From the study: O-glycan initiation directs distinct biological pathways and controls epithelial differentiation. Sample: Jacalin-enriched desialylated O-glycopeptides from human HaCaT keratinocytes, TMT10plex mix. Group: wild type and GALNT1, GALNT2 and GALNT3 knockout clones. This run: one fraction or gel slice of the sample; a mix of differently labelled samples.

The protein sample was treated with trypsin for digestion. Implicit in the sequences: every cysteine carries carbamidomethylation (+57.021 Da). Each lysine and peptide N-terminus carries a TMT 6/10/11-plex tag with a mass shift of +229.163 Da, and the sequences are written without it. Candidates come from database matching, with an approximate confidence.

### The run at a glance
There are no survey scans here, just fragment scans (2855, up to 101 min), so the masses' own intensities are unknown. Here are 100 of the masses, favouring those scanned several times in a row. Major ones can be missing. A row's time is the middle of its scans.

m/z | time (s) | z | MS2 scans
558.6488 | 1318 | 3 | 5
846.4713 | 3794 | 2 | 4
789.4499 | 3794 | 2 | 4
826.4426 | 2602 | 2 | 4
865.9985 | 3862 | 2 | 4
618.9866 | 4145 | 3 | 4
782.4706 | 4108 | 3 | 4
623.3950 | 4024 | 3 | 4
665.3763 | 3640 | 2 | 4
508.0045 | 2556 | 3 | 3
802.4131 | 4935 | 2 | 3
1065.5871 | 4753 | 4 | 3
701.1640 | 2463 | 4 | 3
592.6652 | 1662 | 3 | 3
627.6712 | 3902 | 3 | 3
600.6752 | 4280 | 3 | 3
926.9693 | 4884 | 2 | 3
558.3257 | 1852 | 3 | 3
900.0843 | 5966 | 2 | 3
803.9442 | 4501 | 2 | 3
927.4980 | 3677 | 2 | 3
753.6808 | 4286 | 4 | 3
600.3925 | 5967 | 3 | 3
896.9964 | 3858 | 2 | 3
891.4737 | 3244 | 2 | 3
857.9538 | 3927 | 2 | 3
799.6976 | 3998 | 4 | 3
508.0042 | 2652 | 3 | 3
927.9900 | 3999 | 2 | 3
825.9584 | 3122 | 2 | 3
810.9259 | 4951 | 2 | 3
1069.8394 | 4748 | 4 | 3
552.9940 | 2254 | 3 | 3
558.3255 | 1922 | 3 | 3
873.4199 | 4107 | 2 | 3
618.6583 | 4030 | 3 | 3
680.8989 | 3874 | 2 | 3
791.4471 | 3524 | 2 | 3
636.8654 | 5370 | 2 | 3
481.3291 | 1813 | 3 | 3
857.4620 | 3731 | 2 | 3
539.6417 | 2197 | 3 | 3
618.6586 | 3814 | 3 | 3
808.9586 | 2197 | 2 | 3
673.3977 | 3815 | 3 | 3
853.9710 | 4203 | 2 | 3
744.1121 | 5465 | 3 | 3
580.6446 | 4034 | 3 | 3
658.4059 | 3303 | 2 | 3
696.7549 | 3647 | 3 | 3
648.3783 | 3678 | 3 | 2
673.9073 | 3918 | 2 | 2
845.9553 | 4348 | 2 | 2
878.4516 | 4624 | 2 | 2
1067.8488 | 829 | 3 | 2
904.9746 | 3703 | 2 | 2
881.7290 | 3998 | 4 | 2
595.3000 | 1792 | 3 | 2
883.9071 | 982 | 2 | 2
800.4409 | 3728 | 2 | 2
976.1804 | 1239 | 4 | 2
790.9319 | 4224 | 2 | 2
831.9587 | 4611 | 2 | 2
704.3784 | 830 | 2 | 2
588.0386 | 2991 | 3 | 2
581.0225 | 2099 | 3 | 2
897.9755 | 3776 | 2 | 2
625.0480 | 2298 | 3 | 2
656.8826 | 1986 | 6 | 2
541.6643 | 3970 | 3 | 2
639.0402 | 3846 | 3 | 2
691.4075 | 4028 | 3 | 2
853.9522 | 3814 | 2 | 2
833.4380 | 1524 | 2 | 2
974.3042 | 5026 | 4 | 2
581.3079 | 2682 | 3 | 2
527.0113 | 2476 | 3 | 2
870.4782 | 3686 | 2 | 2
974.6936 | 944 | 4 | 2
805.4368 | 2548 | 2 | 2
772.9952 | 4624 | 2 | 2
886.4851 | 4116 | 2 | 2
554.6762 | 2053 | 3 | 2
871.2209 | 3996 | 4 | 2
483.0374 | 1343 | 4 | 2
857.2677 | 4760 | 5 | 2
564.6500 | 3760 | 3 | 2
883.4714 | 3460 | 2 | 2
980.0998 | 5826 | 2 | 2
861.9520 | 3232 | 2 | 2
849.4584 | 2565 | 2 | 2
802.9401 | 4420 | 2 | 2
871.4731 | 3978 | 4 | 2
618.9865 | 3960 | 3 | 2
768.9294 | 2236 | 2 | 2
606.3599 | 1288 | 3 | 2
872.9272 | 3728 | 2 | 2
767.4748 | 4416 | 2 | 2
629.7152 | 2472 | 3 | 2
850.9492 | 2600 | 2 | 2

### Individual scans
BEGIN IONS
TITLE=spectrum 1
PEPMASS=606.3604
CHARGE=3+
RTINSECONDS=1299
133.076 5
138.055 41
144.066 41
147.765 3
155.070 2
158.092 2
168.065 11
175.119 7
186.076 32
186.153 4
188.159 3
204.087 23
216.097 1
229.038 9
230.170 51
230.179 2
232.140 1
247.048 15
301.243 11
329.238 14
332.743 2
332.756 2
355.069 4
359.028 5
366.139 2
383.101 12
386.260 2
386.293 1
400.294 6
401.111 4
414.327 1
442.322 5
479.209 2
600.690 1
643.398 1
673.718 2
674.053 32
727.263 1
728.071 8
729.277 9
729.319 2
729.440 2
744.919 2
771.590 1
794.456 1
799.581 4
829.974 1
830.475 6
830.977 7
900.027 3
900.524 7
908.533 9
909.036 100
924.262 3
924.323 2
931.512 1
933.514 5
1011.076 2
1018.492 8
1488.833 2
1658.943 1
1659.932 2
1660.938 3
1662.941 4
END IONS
Sequences that fit:
  VIKPTSSNTAQGR 0.90
From: Testican-1 (SPOCK1, Q08629)
Peaks accounted for: [(158.092, "y1-NH3"), (175.119, "y1"), (230.170, "tag ion"), (232.140, "y2"), (301.243, "a1"), (329.238, "b1"), (400.294, "b3++"), (414.327, "a2"), (442.322, "b2"), (600.690, "precursor-NH3+++"), (643.398, "b8++"), (729.440, "b10++"), (744.919, "y12++"), (771.590, "a3"), (799.581, "b3"), (909.036, "precursor++"), (1018.492, "y10"), (1488.833, "y12")]

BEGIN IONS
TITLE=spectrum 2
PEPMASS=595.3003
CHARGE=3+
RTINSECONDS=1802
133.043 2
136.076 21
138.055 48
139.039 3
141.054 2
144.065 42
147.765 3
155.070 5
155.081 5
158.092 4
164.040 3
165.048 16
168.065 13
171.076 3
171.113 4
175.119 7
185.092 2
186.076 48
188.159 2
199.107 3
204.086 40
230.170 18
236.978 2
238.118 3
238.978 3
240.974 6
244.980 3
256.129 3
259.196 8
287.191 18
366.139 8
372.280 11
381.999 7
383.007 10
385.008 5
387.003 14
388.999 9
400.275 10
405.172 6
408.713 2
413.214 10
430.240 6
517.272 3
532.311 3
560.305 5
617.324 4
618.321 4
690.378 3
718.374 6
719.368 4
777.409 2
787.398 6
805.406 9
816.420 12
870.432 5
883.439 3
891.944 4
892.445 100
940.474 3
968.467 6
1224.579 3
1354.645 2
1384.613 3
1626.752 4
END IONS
Sequences that fit:
  GICGTSYPTTSPGTR 0.99
From: Desmoglein-3 (DSG3, P32926)
Peaks accounted for: [(133.043, "Imm-C(cam)"), (136.076, "Imm-Y"), (158.092, "y1-NH3"), (175.119, "y1"), (230.170, "tag ion"), (238.118, "internal PGT-H2O"), (256.129, "internal PGT"), (259.196, "a1"), (287.191, "b1"), (372.280, "a2"), (400.275, "b2"), (408.713, "y8++"), (413.214, "y4-NH3"), (430.240, "y4"), (517.272, "y5"), (532.311, "a3"), (560.305, "b3"), (617.324, "b4"), (618.321, "y6"), (690.378, "a5"), (718.374, "b5"), (719.368, "y7"), (777.409, "a6"), (787.398, "b6-H2O"), (805.406, "b6"), (816.420, "y8"), (892.445, "precursor++"), (940.474, "a7"), (968.467, "b7"), (1224.579, "y12"), (1354.645, "b11"), (1384.613, "y13")]

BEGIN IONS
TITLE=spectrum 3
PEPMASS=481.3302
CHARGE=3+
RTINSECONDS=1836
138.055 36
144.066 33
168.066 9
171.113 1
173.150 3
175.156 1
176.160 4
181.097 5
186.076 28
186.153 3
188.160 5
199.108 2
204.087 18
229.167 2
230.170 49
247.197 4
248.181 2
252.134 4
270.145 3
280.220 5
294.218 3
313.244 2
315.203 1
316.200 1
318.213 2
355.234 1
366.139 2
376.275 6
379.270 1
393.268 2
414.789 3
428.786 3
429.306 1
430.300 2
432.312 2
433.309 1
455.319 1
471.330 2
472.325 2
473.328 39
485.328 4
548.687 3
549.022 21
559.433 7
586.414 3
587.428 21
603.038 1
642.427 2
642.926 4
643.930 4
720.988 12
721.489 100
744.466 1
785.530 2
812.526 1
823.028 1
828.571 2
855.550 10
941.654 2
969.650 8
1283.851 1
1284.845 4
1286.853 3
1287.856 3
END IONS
Sequences that fit:
  KPTAIPK 0.95
From: CD99 antigen (CD99, P14209)
Peaks accounted for: [(230.170, "tag ion"), (252.134, "internal PTA-H2O"), (270.145, "internal PTA"), (294.218, "b1++"), (376.275, "y1"), (393.268, "b3++"), (428.786, "b4++"), (455.319, "y2-H2O"), (473.328, "y2"), (485.328, "b5++"), (559.433, "a1"), (586.414, "y3"), (587.428, "b1"), (721.489, "precursor++"), (785.530, "b3"), (855.550, "y6"), (941.654, "a5"), (969.650, "b5")]

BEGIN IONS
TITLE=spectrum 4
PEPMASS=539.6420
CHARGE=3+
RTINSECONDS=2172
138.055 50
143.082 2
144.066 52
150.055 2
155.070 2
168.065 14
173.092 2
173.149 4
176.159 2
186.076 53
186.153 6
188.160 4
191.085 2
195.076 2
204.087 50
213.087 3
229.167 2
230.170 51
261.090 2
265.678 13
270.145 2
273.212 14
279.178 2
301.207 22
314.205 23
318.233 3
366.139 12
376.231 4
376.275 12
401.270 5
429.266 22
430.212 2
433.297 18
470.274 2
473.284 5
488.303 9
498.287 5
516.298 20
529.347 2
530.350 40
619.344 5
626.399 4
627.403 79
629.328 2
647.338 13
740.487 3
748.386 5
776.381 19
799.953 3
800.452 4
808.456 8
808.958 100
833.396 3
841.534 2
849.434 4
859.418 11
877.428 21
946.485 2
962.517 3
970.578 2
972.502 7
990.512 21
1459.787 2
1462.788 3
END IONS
Sequences that fit:
  AQSMETLPPGK 0.99
From: Polypeptide N-acetylgalactosaminyltransferase 2 (GALNT2, Q10471)
Peaks accounted for: [(230.170, "tag ion"), (261.090, "internal ME"), (265.678, "y3++"), (273.212, "a1"), (301.207, "b1"), (314.205, "y4++"), (376.275, "y1"), (401.270, "a2"), (429.266, "b2"), (433.297, "y2"), (488.303, "a3"), (498.287, "b3-H2O"), (516.298, "b3"), (530.350, "y3"), (619.344, "a4"), (627.403, "y4"), (629.328, "b4-H2O"), (647.338, "b4"), (740.487, "y5"), (748.386, "a5"), (776.381, "b5"), (808.958, "precursor++"), (841.534, "y6"), (849.434, "a6"), (859.418, "b6-H2O"), (877.428, "b6"), (962.517, "a7"), (970.578, "y7"), (972.502, "b7-H2O"), (990.512, "b7")]

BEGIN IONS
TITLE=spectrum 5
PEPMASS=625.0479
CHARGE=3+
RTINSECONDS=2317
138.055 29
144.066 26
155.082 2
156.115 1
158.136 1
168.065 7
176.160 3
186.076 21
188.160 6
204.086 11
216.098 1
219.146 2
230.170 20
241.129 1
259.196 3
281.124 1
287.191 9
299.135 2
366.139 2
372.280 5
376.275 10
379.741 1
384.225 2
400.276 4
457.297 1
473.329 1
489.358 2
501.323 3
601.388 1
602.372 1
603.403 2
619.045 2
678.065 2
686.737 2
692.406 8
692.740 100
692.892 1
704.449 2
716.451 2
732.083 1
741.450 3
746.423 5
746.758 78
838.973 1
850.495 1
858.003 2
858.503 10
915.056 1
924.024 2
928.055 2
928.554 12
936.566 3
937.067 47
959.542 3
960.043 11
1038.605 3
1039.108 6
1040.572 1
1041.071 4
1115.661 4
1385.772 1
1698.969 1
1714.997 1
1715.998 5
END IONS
Sequences that fit:
  GLTTRPGSGLTNIK 0.90
From: Amyloid-beta precursor protein (APP, P05067)
Peaks accounted for: [(230.170, "tag ion"), (259.196, "a1"), (287.191, "b1"), (372.280, "a2"), (376.275, "y1"), (379.741, "b5++"), (400.276, "b2"), (473.329, "a3"), (489.358, "y2"), (501.323, "b3"), (602.372, "b4"), (603.403, "y3"), (619.045, "precursor-H2O+++"), (692.892, "b12++"), (704.449, "y4"), (741.450, "b5-NH3"), (937.067, "precursor++"), (1115.661, "y9")]

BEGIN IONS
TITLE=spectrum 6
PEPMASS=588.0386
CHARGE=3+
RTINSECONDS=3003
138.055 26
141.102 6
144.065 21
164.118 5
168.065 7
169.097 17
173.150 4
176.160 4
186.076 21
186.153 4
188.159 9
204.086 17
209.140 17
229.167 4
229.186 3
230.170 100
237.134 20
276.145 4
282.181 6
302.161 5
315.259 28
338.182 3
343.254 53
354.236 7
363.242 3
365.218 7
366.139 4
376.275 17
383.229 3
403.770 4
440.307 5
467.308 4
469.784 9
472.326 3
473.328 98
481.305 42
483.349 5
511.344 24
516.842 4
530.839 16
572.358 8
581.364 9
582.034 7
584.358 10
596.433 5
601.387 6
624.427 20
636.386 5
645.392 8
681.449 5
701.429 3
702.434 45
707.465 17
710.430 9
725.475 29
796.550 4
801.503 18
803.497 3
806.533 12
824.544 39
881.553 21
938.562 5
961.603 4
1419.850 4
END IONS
Sequences that fit:
  LPALTVHVTQPK 0.99
From: Prosaposin (PSAP, P07602)
Peaks accounted for: [(141.102, "internal PA-CO"), (169.097, "internal PA"), (209.140, "internal VH-CO"), (230.170, "tag ion"), (237.134, "internal VH"), (282.181, "internal PAL"), (315.259, "a1"), (338.182, "internal TVH"), (343.254, "b1"), (376.275, "y1"), (383.229, "internal PALT"), (440.307, "b2"), (469.784, "y6++"), (473.328, "y2"), (481.305, "b7++"), (483.349, "a3"), (511.344, "b3"), (530.839, "b8++"), (572.358, "b9-H2O++"), (581.364, "b9++"), (582.034, "precursor-H2O+++"), (584.358, "y3-NH3"), (596.433, "a4"), (601.387, "y3"), (624.427, "b4"), (636.386, "b10-H2O++"), (645.392, "b10++"), (701.429, "y11-H2O++"), (702.434, "y4"), (707.465, "b5-H2O"), (710.430, "y11++"), (725.475, "b5"), (796.550, "a6"), (801.503, "y5"), (806.533, "b6-H2O"), (824.544, "b6"), (881.553, "precursor++"), (938.562, "y6"), (961.603, "b7"), (1419.850, "y11")]

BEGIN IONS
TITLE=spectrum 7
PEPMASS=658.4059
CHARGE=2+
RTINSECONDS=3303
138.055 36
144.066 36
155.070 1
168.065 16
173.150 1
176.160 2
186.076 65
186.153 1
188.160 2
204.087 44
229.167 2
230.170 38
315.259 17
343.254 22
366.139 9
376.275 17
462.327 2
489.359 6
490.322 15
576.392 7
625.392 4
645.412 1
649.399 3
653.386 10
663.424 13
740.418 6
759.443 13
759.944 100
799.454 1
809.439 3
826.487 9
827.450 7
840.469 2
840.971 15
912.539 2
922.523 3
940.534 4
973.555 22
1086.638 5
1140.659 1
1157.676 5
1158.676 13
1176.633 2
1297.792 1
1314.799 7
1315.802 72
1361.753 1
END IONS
Sequences that fit:
  IFYSSIK 0.99
From: Polypeptide N-acetylgalactosaminyltransferase 5 (GALNT5, Q7Z7M9)
Peaks accounted for: [(230.170, "tag ion"), (315.259, "a1"), (343.254, "b1"), (376.275, "y1"), (462.327, "a2"), (489.359, "y2"), (490.322, "b2"), (576.392, "y3"), (625.392, "a3"), (645.412, "y4-H2O"), (649.399, "precursor-H2O++"), (653.386, "b3"), (663.424, "y4"), (740.418, "b4"), (799.454, "a5"), (809.439, "b5-H2O"), (826.487, "y5"), (827.450, "b5"), (912.539, "a6"), (922.523, "b6-H2O"), (940.534, "b6"), (973.555, "y6"), (1315.802, "precursor")]

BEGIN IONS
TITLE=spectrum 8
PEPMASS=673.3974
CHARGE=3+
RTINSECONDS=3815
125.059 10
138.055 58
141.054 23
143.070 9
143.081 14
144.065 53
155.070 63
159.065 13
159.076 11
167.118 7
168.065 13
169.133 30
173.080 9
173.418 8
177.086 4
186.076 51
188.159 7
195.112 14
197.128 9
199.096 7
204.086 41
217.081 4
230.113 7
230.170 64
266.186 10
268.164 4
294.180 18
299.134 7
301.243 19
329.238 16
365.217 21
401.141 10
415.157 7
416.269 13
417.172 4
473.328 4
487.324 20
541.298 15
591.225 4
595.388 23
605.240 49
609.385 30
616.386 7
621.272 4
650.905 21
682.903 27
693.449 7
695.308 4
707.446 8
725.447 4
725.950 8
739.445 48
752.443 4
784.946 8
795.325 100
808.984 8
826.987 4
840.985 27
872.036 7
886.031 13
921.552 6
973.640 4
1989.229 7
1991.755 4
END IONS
Sequences that fit:
  VSVTKPFM(+15.99)LPPVAAS 0.99
From: Kit ligand (KITLG, P21583)
Peaks accounted for: [(159.076, "y2-H2O"), (177.086, "y2"), (230.113, "y3-H2O"), (230.170, "tag ion"), (268.164, "internal PVA"), (294.180, "internal PPV"), (301.243, "a1"), (329.238, "b1"), (365.217, "internal PPVA"), (416.269, "b2"), (487.324, "b5++"), (541.298, "y6"), (609.385, "b7++"), (616.386, "b4"), (682.903, "b8++"), (739.445, "b9++"), (886.031, "b12++"), (921.552, "b13++"), (973.640, "b5")]

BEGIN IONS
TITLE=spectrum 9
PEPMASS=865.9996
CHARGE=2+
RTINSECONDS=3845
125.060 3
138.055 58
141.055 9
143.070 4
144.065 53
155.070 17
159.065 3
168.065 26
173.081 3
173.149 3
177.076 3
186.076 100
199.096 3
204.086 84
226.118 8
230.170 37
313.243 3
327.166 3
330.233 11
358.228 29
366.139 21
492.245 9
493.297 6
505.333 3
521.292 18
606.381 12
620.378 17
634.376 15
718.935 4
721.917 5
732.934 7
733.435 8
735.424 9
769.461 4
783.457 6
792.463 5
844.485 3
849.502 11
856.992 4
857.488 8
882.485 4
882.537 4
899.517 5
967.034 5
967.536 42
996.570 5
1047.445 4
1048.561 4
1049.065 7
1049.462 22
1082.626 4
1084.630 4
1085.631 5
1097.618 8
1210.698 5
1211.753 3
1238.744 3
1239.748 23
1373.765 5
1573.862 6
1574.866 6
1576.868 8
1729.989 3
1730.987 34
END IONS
Sequences that fit:
  QYLTFKPQTF 0.99
From: N-acetylgalactosaminyltransferase 7 (GALNT7, Q86SF2)
Peaks accounted for: [(230.170, "tag ion"), (327.166, "internal PQT"), (330.233, "a1"), (358.228, "b1"), (492.245, "y4"), (493.297, "a2"), (521.292, "b2"), (606.381, "a3"), (620.378, "b6++"), (634.376, "b3"), (732.934, "b8++"), (733.435, "b8++ isotope"), (735.424, "b4"), (783.457, "b9++"), (849.502, "y5"), (856.992, "precursor-H2O++"), (857.488, "precursor-NH3++"), (882.485, "b5"), (996.570, "y6"), (1097.618, "y7"), (1210.698, "y8"), (1211.753, "a6"), (1239.748, "b6"), (1373.765, "y9"), (1730.987, "precursor")]

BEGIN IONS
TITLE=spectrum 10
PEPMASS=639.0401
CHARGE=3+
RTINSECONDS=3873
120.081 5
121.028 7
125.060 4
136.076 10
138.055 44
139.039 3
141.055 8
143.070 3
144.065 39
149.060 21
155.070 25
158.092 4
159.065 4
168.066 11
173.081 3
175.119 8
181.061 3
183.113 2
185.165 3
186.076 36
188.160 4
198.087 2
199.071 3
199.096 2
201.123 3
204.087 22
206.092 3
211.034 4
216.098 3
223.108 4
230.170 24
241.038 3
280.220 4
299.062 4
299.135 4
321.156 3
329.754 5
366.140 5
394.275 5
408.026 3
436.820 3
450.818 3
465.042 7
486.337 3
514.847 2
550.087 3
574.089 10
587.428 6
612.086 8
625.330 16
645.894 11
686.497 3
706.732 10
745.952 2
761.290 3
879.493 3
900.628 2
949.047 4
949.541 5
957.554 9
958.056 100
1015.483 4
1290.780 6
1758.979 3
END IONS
Sequences that fit:
  KVTIAGFDLSSYR 0.99
From: Protein-tyrosine sulfotransferase 2 (TPST2, O60704)
Peaks accounted for: [(120.081, "Imm-F"), (136.076, "Imm-Y"), (158.092, "y1-NH3"), (175.119, "y1"), (230.170, "tag ion"), (321.156, "y2-NH3"), (394.275, "b3++"), (450.818, "b4++"), (486.337, "b5++"), (514.847, "b6++"), (587.428, "b1"), (625.330, "y5"), (645.894, "b8++"), (686.497, "b2"), (745.952, "b10++"), (900.628, "b4"), (958.056, "precursor++"), (1015.483, "y9"), (1290.780, "b8")]

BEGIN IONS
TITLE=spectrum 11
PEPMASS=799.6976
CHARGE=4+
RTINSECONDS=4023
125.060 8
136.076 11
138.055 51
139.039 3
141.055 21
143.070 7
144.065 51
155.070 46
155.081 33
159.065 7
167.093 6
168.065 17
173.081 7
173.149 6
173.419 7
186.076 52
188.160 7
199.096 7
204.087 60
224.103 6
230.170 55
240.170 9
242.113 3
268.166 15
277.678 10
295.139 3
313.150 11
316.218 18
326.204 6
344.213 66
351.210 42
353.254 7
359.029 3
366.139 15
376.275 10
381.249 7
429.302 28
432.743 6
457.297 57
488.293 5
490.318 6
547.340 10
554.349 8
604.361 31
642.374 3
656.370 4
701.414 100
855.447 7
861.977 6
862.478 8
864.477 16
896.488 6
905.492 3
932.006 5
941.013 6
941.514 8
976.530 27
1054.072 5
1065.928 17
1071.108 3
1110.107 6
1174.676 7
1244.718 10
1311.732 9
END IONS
Sequences that fit:
  NLPPPLGGAAGHPGSAVSAAPGILYPGGNK 0.99
From: Dickkopf-related protein 1 (DKK1, O94907)
Peaks accounted for: [(136.076, "Imm-Y"), (155.081, "internal PG"), (224.103, "internal PGS-H2O"), (230.170, "tag ion"), (242.113, "internal PGS"), (268.166, "internal PLG"), (313.150, "internal PGSA"), (316.218, "a1"), (344.213, "b1"), (351.210, "y5++"), (376.275, "y1"), (381.249, "internal PGIL"), (429.302, "a2"), (432.743, "y6++"), (457.297, "b2"), (490.318, "y2"), (547.340, "y3"), (554.349, "b3"), (604.361, "y4"), (656.370, "b12++"), (701.414, "y5"), (861.977, "b17++"), (862.478, "b17++ isotope"), (864.477, "y6"), (896.488, "b18-H2O++"), (905.492, "b18++"), (932.006, "b19-H2O++"), (941.013, "b19++"), (941.514, "b19++ isotope"), (976.530, "b20++"), (1065.928, "precursor+++"), (1110.107, "b23++"), (1174.676, "b11"), (1244.718, "y10"), (1311.732, "b12")]

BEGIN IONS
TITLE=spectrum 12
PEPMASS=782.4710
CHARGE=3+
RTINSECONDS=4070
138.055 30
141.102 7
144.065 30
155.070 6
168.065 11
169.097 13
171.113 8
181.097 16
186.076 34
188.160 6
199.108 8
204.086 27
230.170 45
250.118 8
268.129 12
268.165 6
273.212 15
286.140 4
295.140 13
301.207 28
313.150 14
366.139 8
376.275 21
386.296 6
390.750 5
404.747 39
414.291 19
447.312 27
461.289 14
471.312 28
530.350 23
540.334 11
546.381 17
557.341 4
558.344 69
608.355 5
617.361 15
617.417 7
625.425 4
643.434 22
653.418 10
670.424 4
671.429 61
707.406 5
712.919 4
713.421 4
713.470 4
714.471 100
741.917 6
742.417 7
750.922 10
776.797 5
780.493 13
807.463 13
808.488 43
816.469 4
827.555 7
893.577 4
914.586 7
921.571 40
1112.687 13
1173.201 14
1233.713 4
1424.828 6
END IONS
Sequences that fit:
  ALGSLHLPTNPTSLPAVAK 0.99
From: Lysosomal Pro-X carboxypeptidase (PRCP, P42785)
Peaks accounted for: [(141.102, "internal PA-CO"), (169.097, "internal PA"), (171.113, "internal LG"), (181.097, "internal PT-H2O"), (199.108, "internal PT"), (230.170, "tag ion"), (268.129, "internal PTS-H2O"), (268.165, "internal PAV"), (273.212, "a1"), (286.140, "internal PTS"), (295.140, "internal PTN-H2O"), (301.207, "b1"), (313.150, "internal PTN"), (376.275, "y1"), (386.296, "a2"), (404.747, "b6++"), (414.291, "b2"), (447.312, "y2"), (461.289, "b7++"), (471.312, "b3"), (530.350, "a4"), (540.334, "b4-H2O"), (546.381, "y3"), (558.344, "b4"), (608.355, "b10-H2O++"), (617.361, "b10++"), (617.417, "y4"), (643.434, "a5"), (653.418, "b5-H2O"), (671.429, "b5"), (707.406, "b12-H2O++"), (712.919, "y12++"), (713.421, "y12++ isotope"), (714.471, "y5"), (750.922, "b13-H2O++"), (776.797, "precursor-NH3+++"), (780.493, "a6"), (807.463, "b14-H2O++"), (808.488, "b6"), (816.469, "b14++"), (827.555, "y6"), (893.577, "a7"), (914.586, "y7"), (921.571, "b7"), (1112.687, "y9"), (1173.201, "precursor++"), (1233.713, "b10"), (1424.828, "y12")]

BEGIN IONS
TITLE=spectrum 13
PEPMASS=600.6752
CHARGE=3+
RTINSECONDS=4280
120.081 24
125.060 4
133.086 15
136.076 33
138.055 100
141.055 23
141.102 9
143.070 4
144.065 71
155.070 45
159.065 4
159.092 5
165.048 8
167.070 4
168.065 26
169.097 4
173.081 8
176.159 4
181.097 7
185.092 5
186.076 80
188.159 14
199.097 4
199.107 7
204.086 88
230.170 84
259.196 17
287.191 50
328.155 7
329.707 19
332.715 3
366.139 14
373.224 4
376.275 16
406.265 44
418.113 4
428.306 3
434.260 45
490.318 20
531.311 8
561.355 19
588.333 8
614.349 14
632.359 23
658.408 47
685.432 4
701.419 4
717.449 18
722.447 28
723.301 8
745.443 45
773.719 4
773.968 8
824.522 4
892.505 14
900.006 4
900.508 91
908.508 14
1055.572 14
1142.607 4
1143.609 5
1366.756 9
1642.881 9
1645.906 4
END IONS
Sequences that fit:
  GFPTIYFSPANK 0.99
From: Protein disulfide-isomerase A3 (PDIA3, P30101)
Peaks accounted for: [(120.081, "Imm-F"), (136.076, "Imm-Y"), (230.170, "tag ion"), (259.196, "a1"), (287.191, "b1"), (329.707, "y4++"), (373.224, "y5++"), (376.275, "y1"), (406.265, "a2"), (434.260, "b2"), (490.318, "y2"), (531.311, "b3"), (561.355, "y3"), (614.349, "b4-H2O"), (632.359, "b4"), (658.408, "y4"), (717.449, "a5"), (745.443, "b5"), (892.505, "y6"), (900.508, "precursor++"), (908.508, "b6"), (1055.572, "b7"), (1142.607, "b8"), (1143.609, "b8 isotope"), (1366.756, "y10")]

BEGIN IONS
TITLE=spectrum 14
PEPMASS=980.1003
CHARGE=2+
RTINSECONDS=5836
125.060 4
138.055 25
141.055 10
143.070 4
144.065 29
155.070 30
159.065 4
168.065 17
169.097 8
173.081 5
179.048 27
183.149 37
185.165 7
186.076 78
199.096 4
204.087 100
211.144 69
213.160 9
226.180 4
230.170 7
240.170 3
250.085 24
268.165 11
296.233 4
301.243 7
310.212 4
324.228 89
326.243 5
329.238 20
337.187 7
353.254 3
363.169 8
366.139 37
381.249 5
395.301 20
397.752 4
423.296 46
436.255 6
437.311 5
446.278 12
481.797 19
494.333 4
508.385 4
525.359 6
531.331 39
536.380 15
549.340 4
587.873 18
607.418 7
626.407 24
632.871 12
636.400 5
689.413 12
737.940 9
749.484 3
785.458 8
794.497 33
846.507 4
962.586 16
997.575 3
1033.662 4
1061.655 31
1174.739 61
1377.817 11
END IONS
Sequences that fit:
  VPVTPAPAVIPILVIAC 0.99
From: Alpha-1,3-mannosyl-glycoprotein 2-beta-N-acetylglucosaminyltransferase (MGAT1, P26572)
Peaks accounted for: [(179.048, "y1"), (230.170, "tag ion"), (250.085, "y2"), (268.165, "internal PAV"), (301.243, "a1"), (310.212, "internal VIP"), (324.228, "internal IPI"), (326.243, "internal ILV"), (329.238, "b1"), (337.187, "internal PAPA"), (363.169, "y3"), (381.249, "internal PAVI"), (423.296, "internal VIPI"), (436.255, "internal PAPAV"), (437.311, "internal IPIL"), (525.359, "b3"), (536.380, "internal PILVI"), (549.340, "internal PAPAVI"), (607.418, "internal PILVIA"), (626.407, "b4"), (785.458, "y7"), (794.497, "b6"), (962.586, "b8"), (1033.662, "a9"), (1061.655, "b9"), (1174.739, "b10")]

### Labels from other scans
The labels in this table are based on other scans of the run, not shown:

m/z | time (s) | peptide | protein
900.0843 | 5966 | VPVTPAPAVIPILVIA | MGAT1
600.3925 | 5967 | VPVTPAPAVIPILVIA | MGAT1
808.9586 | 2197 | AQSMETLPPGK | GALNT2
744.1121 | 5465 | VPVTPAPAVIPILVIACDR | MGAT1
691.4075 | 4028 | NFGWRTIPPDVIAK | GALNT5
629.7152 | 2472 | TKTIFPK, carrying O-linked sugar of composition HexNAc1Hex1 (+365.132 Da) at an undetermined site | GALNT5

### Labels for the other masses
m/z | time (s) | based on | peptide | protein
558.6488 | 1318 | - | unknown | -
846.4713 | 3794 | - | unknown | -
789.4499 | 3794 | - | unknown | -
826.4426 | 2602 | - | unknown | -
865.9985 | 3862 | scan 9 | QYLTFKPQTF | GALNT7
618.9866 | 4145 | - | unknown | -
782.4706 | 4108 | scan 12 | ALGSLHLPTNPTSLPAVAK | PRCP
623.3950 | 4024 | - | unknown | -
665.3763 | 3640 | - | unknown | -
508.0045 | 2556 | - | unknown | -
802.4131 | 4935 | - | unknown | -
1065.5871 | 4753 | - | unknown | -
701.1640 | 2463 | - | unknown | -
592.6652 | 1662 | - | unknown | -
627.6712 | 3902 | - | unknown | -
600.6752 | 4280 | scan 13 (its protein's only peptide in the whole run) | GFPTIYFSPANK | PDIA3 (rests on one peptide)
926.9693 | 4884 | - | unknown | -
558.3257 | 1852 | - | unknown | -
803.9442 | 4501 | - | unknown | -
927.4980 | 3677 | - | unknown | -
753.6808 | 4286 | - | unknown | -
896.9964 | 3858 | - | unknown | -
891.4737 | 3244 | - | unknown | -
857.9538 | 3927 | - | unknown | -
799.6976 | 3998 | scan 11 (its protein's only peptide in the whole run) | NLPPPLGGAAGHPGSAVSAAPGILYPGGNK | DKK1 (rests on one peptide)
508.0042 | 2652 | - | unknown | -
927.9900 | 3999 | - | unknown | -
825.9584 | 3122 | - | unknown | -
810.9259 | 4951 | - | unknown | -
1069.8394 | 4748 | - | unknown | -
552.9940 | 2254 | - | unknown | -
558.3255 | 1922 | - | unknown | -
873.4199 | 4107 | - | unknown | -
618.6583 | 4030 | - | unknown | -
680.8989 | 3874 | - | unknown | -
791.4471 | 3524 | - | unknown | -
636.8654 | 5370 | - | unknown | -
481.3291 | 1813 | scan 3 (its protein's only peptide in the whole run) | KPTAIPK | CD99 (rests on one peptide)
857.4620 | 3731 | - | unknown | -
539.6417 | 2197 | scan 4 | AQSMETLPPGK | GALNT2
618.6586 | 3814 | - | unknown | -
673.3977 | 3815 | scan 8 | VSVTKPFM(+15.99)LPPVAAS | KITLG
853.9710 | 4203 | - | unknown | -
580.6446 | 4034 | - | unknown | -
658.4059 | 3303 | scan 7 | IFYSSIK | GALNT5
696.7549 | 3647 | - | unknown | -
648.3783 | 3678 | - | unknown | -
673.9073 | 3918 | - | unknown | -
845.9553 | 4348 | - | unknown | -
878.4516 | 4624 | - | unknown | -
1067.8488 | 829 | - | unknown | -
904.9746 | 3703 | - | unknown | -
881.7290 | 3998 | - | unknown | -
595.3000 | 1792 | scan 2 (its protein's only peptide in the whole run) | GICGTSYPTTSPGTR | DSG3 (rests on one peptide)
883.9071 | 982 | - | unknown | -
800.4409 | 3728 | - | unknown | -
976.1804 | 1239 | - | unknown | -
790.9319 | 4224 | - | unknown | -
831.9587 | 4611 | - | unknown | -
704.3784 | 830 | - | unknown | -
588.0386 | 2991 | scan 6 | LPALTVHVTQPK | PSAP
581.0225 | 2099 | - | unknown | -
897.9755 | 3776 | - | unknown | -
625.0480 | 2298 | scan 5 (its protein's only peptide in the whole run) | GLTTRPGSGLTNIK | APP (rests on one peptide)
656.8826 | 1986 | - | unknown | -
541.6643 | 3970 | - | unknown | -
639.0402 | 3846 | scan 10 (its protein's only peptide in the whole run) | KVTIAGFDLSSYR | TPST2 (rests on one peptide)
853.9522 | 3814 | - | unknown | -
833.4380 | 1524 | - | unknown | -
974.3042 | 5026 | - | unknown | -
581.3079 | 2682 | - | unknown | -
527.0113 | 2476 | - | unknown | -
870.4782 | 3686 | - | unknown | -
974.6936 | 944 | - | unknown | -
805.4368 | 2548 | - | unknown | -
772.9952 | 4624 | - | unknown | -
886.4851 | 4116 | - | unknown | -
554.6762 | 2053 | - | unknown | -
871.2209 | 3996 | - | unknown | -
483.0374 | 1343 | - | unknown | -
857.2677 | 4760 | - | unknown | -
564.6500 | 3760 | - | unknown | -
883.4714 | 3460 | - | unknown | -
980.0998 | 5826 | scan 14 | VPVTPAPAVIPILVIAC | MGAT1
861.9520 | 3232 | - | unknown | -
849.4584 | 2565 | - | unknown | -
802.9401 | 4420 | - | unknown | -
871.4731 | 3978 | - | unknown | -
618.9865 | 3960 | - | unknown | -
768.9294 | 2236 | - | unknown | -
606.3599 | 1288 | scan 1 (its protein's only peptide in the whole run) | VIKPTSSNTAQGR | SPOCK1 (rests on one peptide)
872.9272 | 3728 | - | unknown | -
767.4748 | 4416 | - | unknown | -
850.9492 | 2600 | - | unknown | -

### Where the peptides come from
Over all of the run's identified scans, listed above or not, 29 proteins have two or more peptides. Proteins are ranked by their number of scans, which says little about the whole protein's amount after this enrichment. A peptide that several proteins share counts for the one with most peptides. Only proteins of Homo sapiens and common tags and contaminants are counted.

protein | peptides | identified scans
Polypeptide N-acetylgalactosaminyltransferase 5 (GALNT5, Q7Z7M9) | 13 | 41
Alpha-1,3-mannosyl-glycoprotein 2-beta-N-acetylglucosaminyltransferase (MGAT1, P26572) | 5 | 18
Polypeptide N-acetylgalactosaminyltransferase 2 (GALNT2, Q10471) | 2 | 13
N-acetylgalactosaminyltransferase 7 (GALNT7, Q86SF2) | 5 | 10
Lysosomal Pro-X carboxypeptidase (PRCP, P42785) | 2 | 9
Prosaposin (PSAP, P07602) | 2 | 9
Protein GPR108 (GPR108, Q9NPR9) | 4 | 8
Discoidin, CUB and LCCL domain-containing protein 2 (DCBLD2, Q96PD2) | 4 | 6
Trans-Golgi network integral membrane protein 2 (TGOLN2, O43493) | 3 | 6
Golgi integral membrane protein 4 (GOLIM4, O00461) | 3 | 6
Ephrin-A1 (EFNA1, P20827) | 3 | 5
Kit ligand (KITLG, P21583) | 2 | 5
Junctional adhesion molecule A (F11R, Q9Y624) | 2 | 5
Inter-alpha-trypsin inhibitor heavy chain H4 (ITIH4, Q3T052, Bos taurus), a common contaminant | 2 | 5
Transferrin receptor protein 1 (TFRC, P02786) | 2 | 4
Alpha-N-acetylgalactosaminide alpha-2,6-sialyltransferase 1 (ST6GALNAC1, Q9NSC7) | 2 | 4
Protein FAM3C (FAM3C, Q92520) | 2 | 3
Ephrin-B1 (EFNB1, P98172) | 2 | 3
Dermatan-sulfate epimerase (DSE, Q9UL01) | 2 | 3
Desmoglein-2 (DSG2, Q14126) | 2 | 3
Ectonucleoside triphosphate diphosphohydrolase 6 (ENTPD6, O75354) | 2 | 3
Midkine (MDK, P21741) | 2 | 3
Golgi membrane protein 1 (GOLM1, Q8NBJ4) | 2 | 3
Prolow-density lipoprotein receptor-related protein 1 (LRP1, Q07954) | 2 | 2
Ribitol-5-phosphate xylosyltransferase 1 (RXYLT1, Q9Y2B1) | 2 | 2
Cathepsin D (CTSD, P07339) | 2 | 2
Putative divalent cation/proton antiporter TMEM165 (TMEM165, Q9HC07) | 2 | 2
Glypican-1 (GPC1, P35052) | 2 | 2
Solute carrier family 38 member 10 (SLC38A10, Q9HBR0) | 2 | 2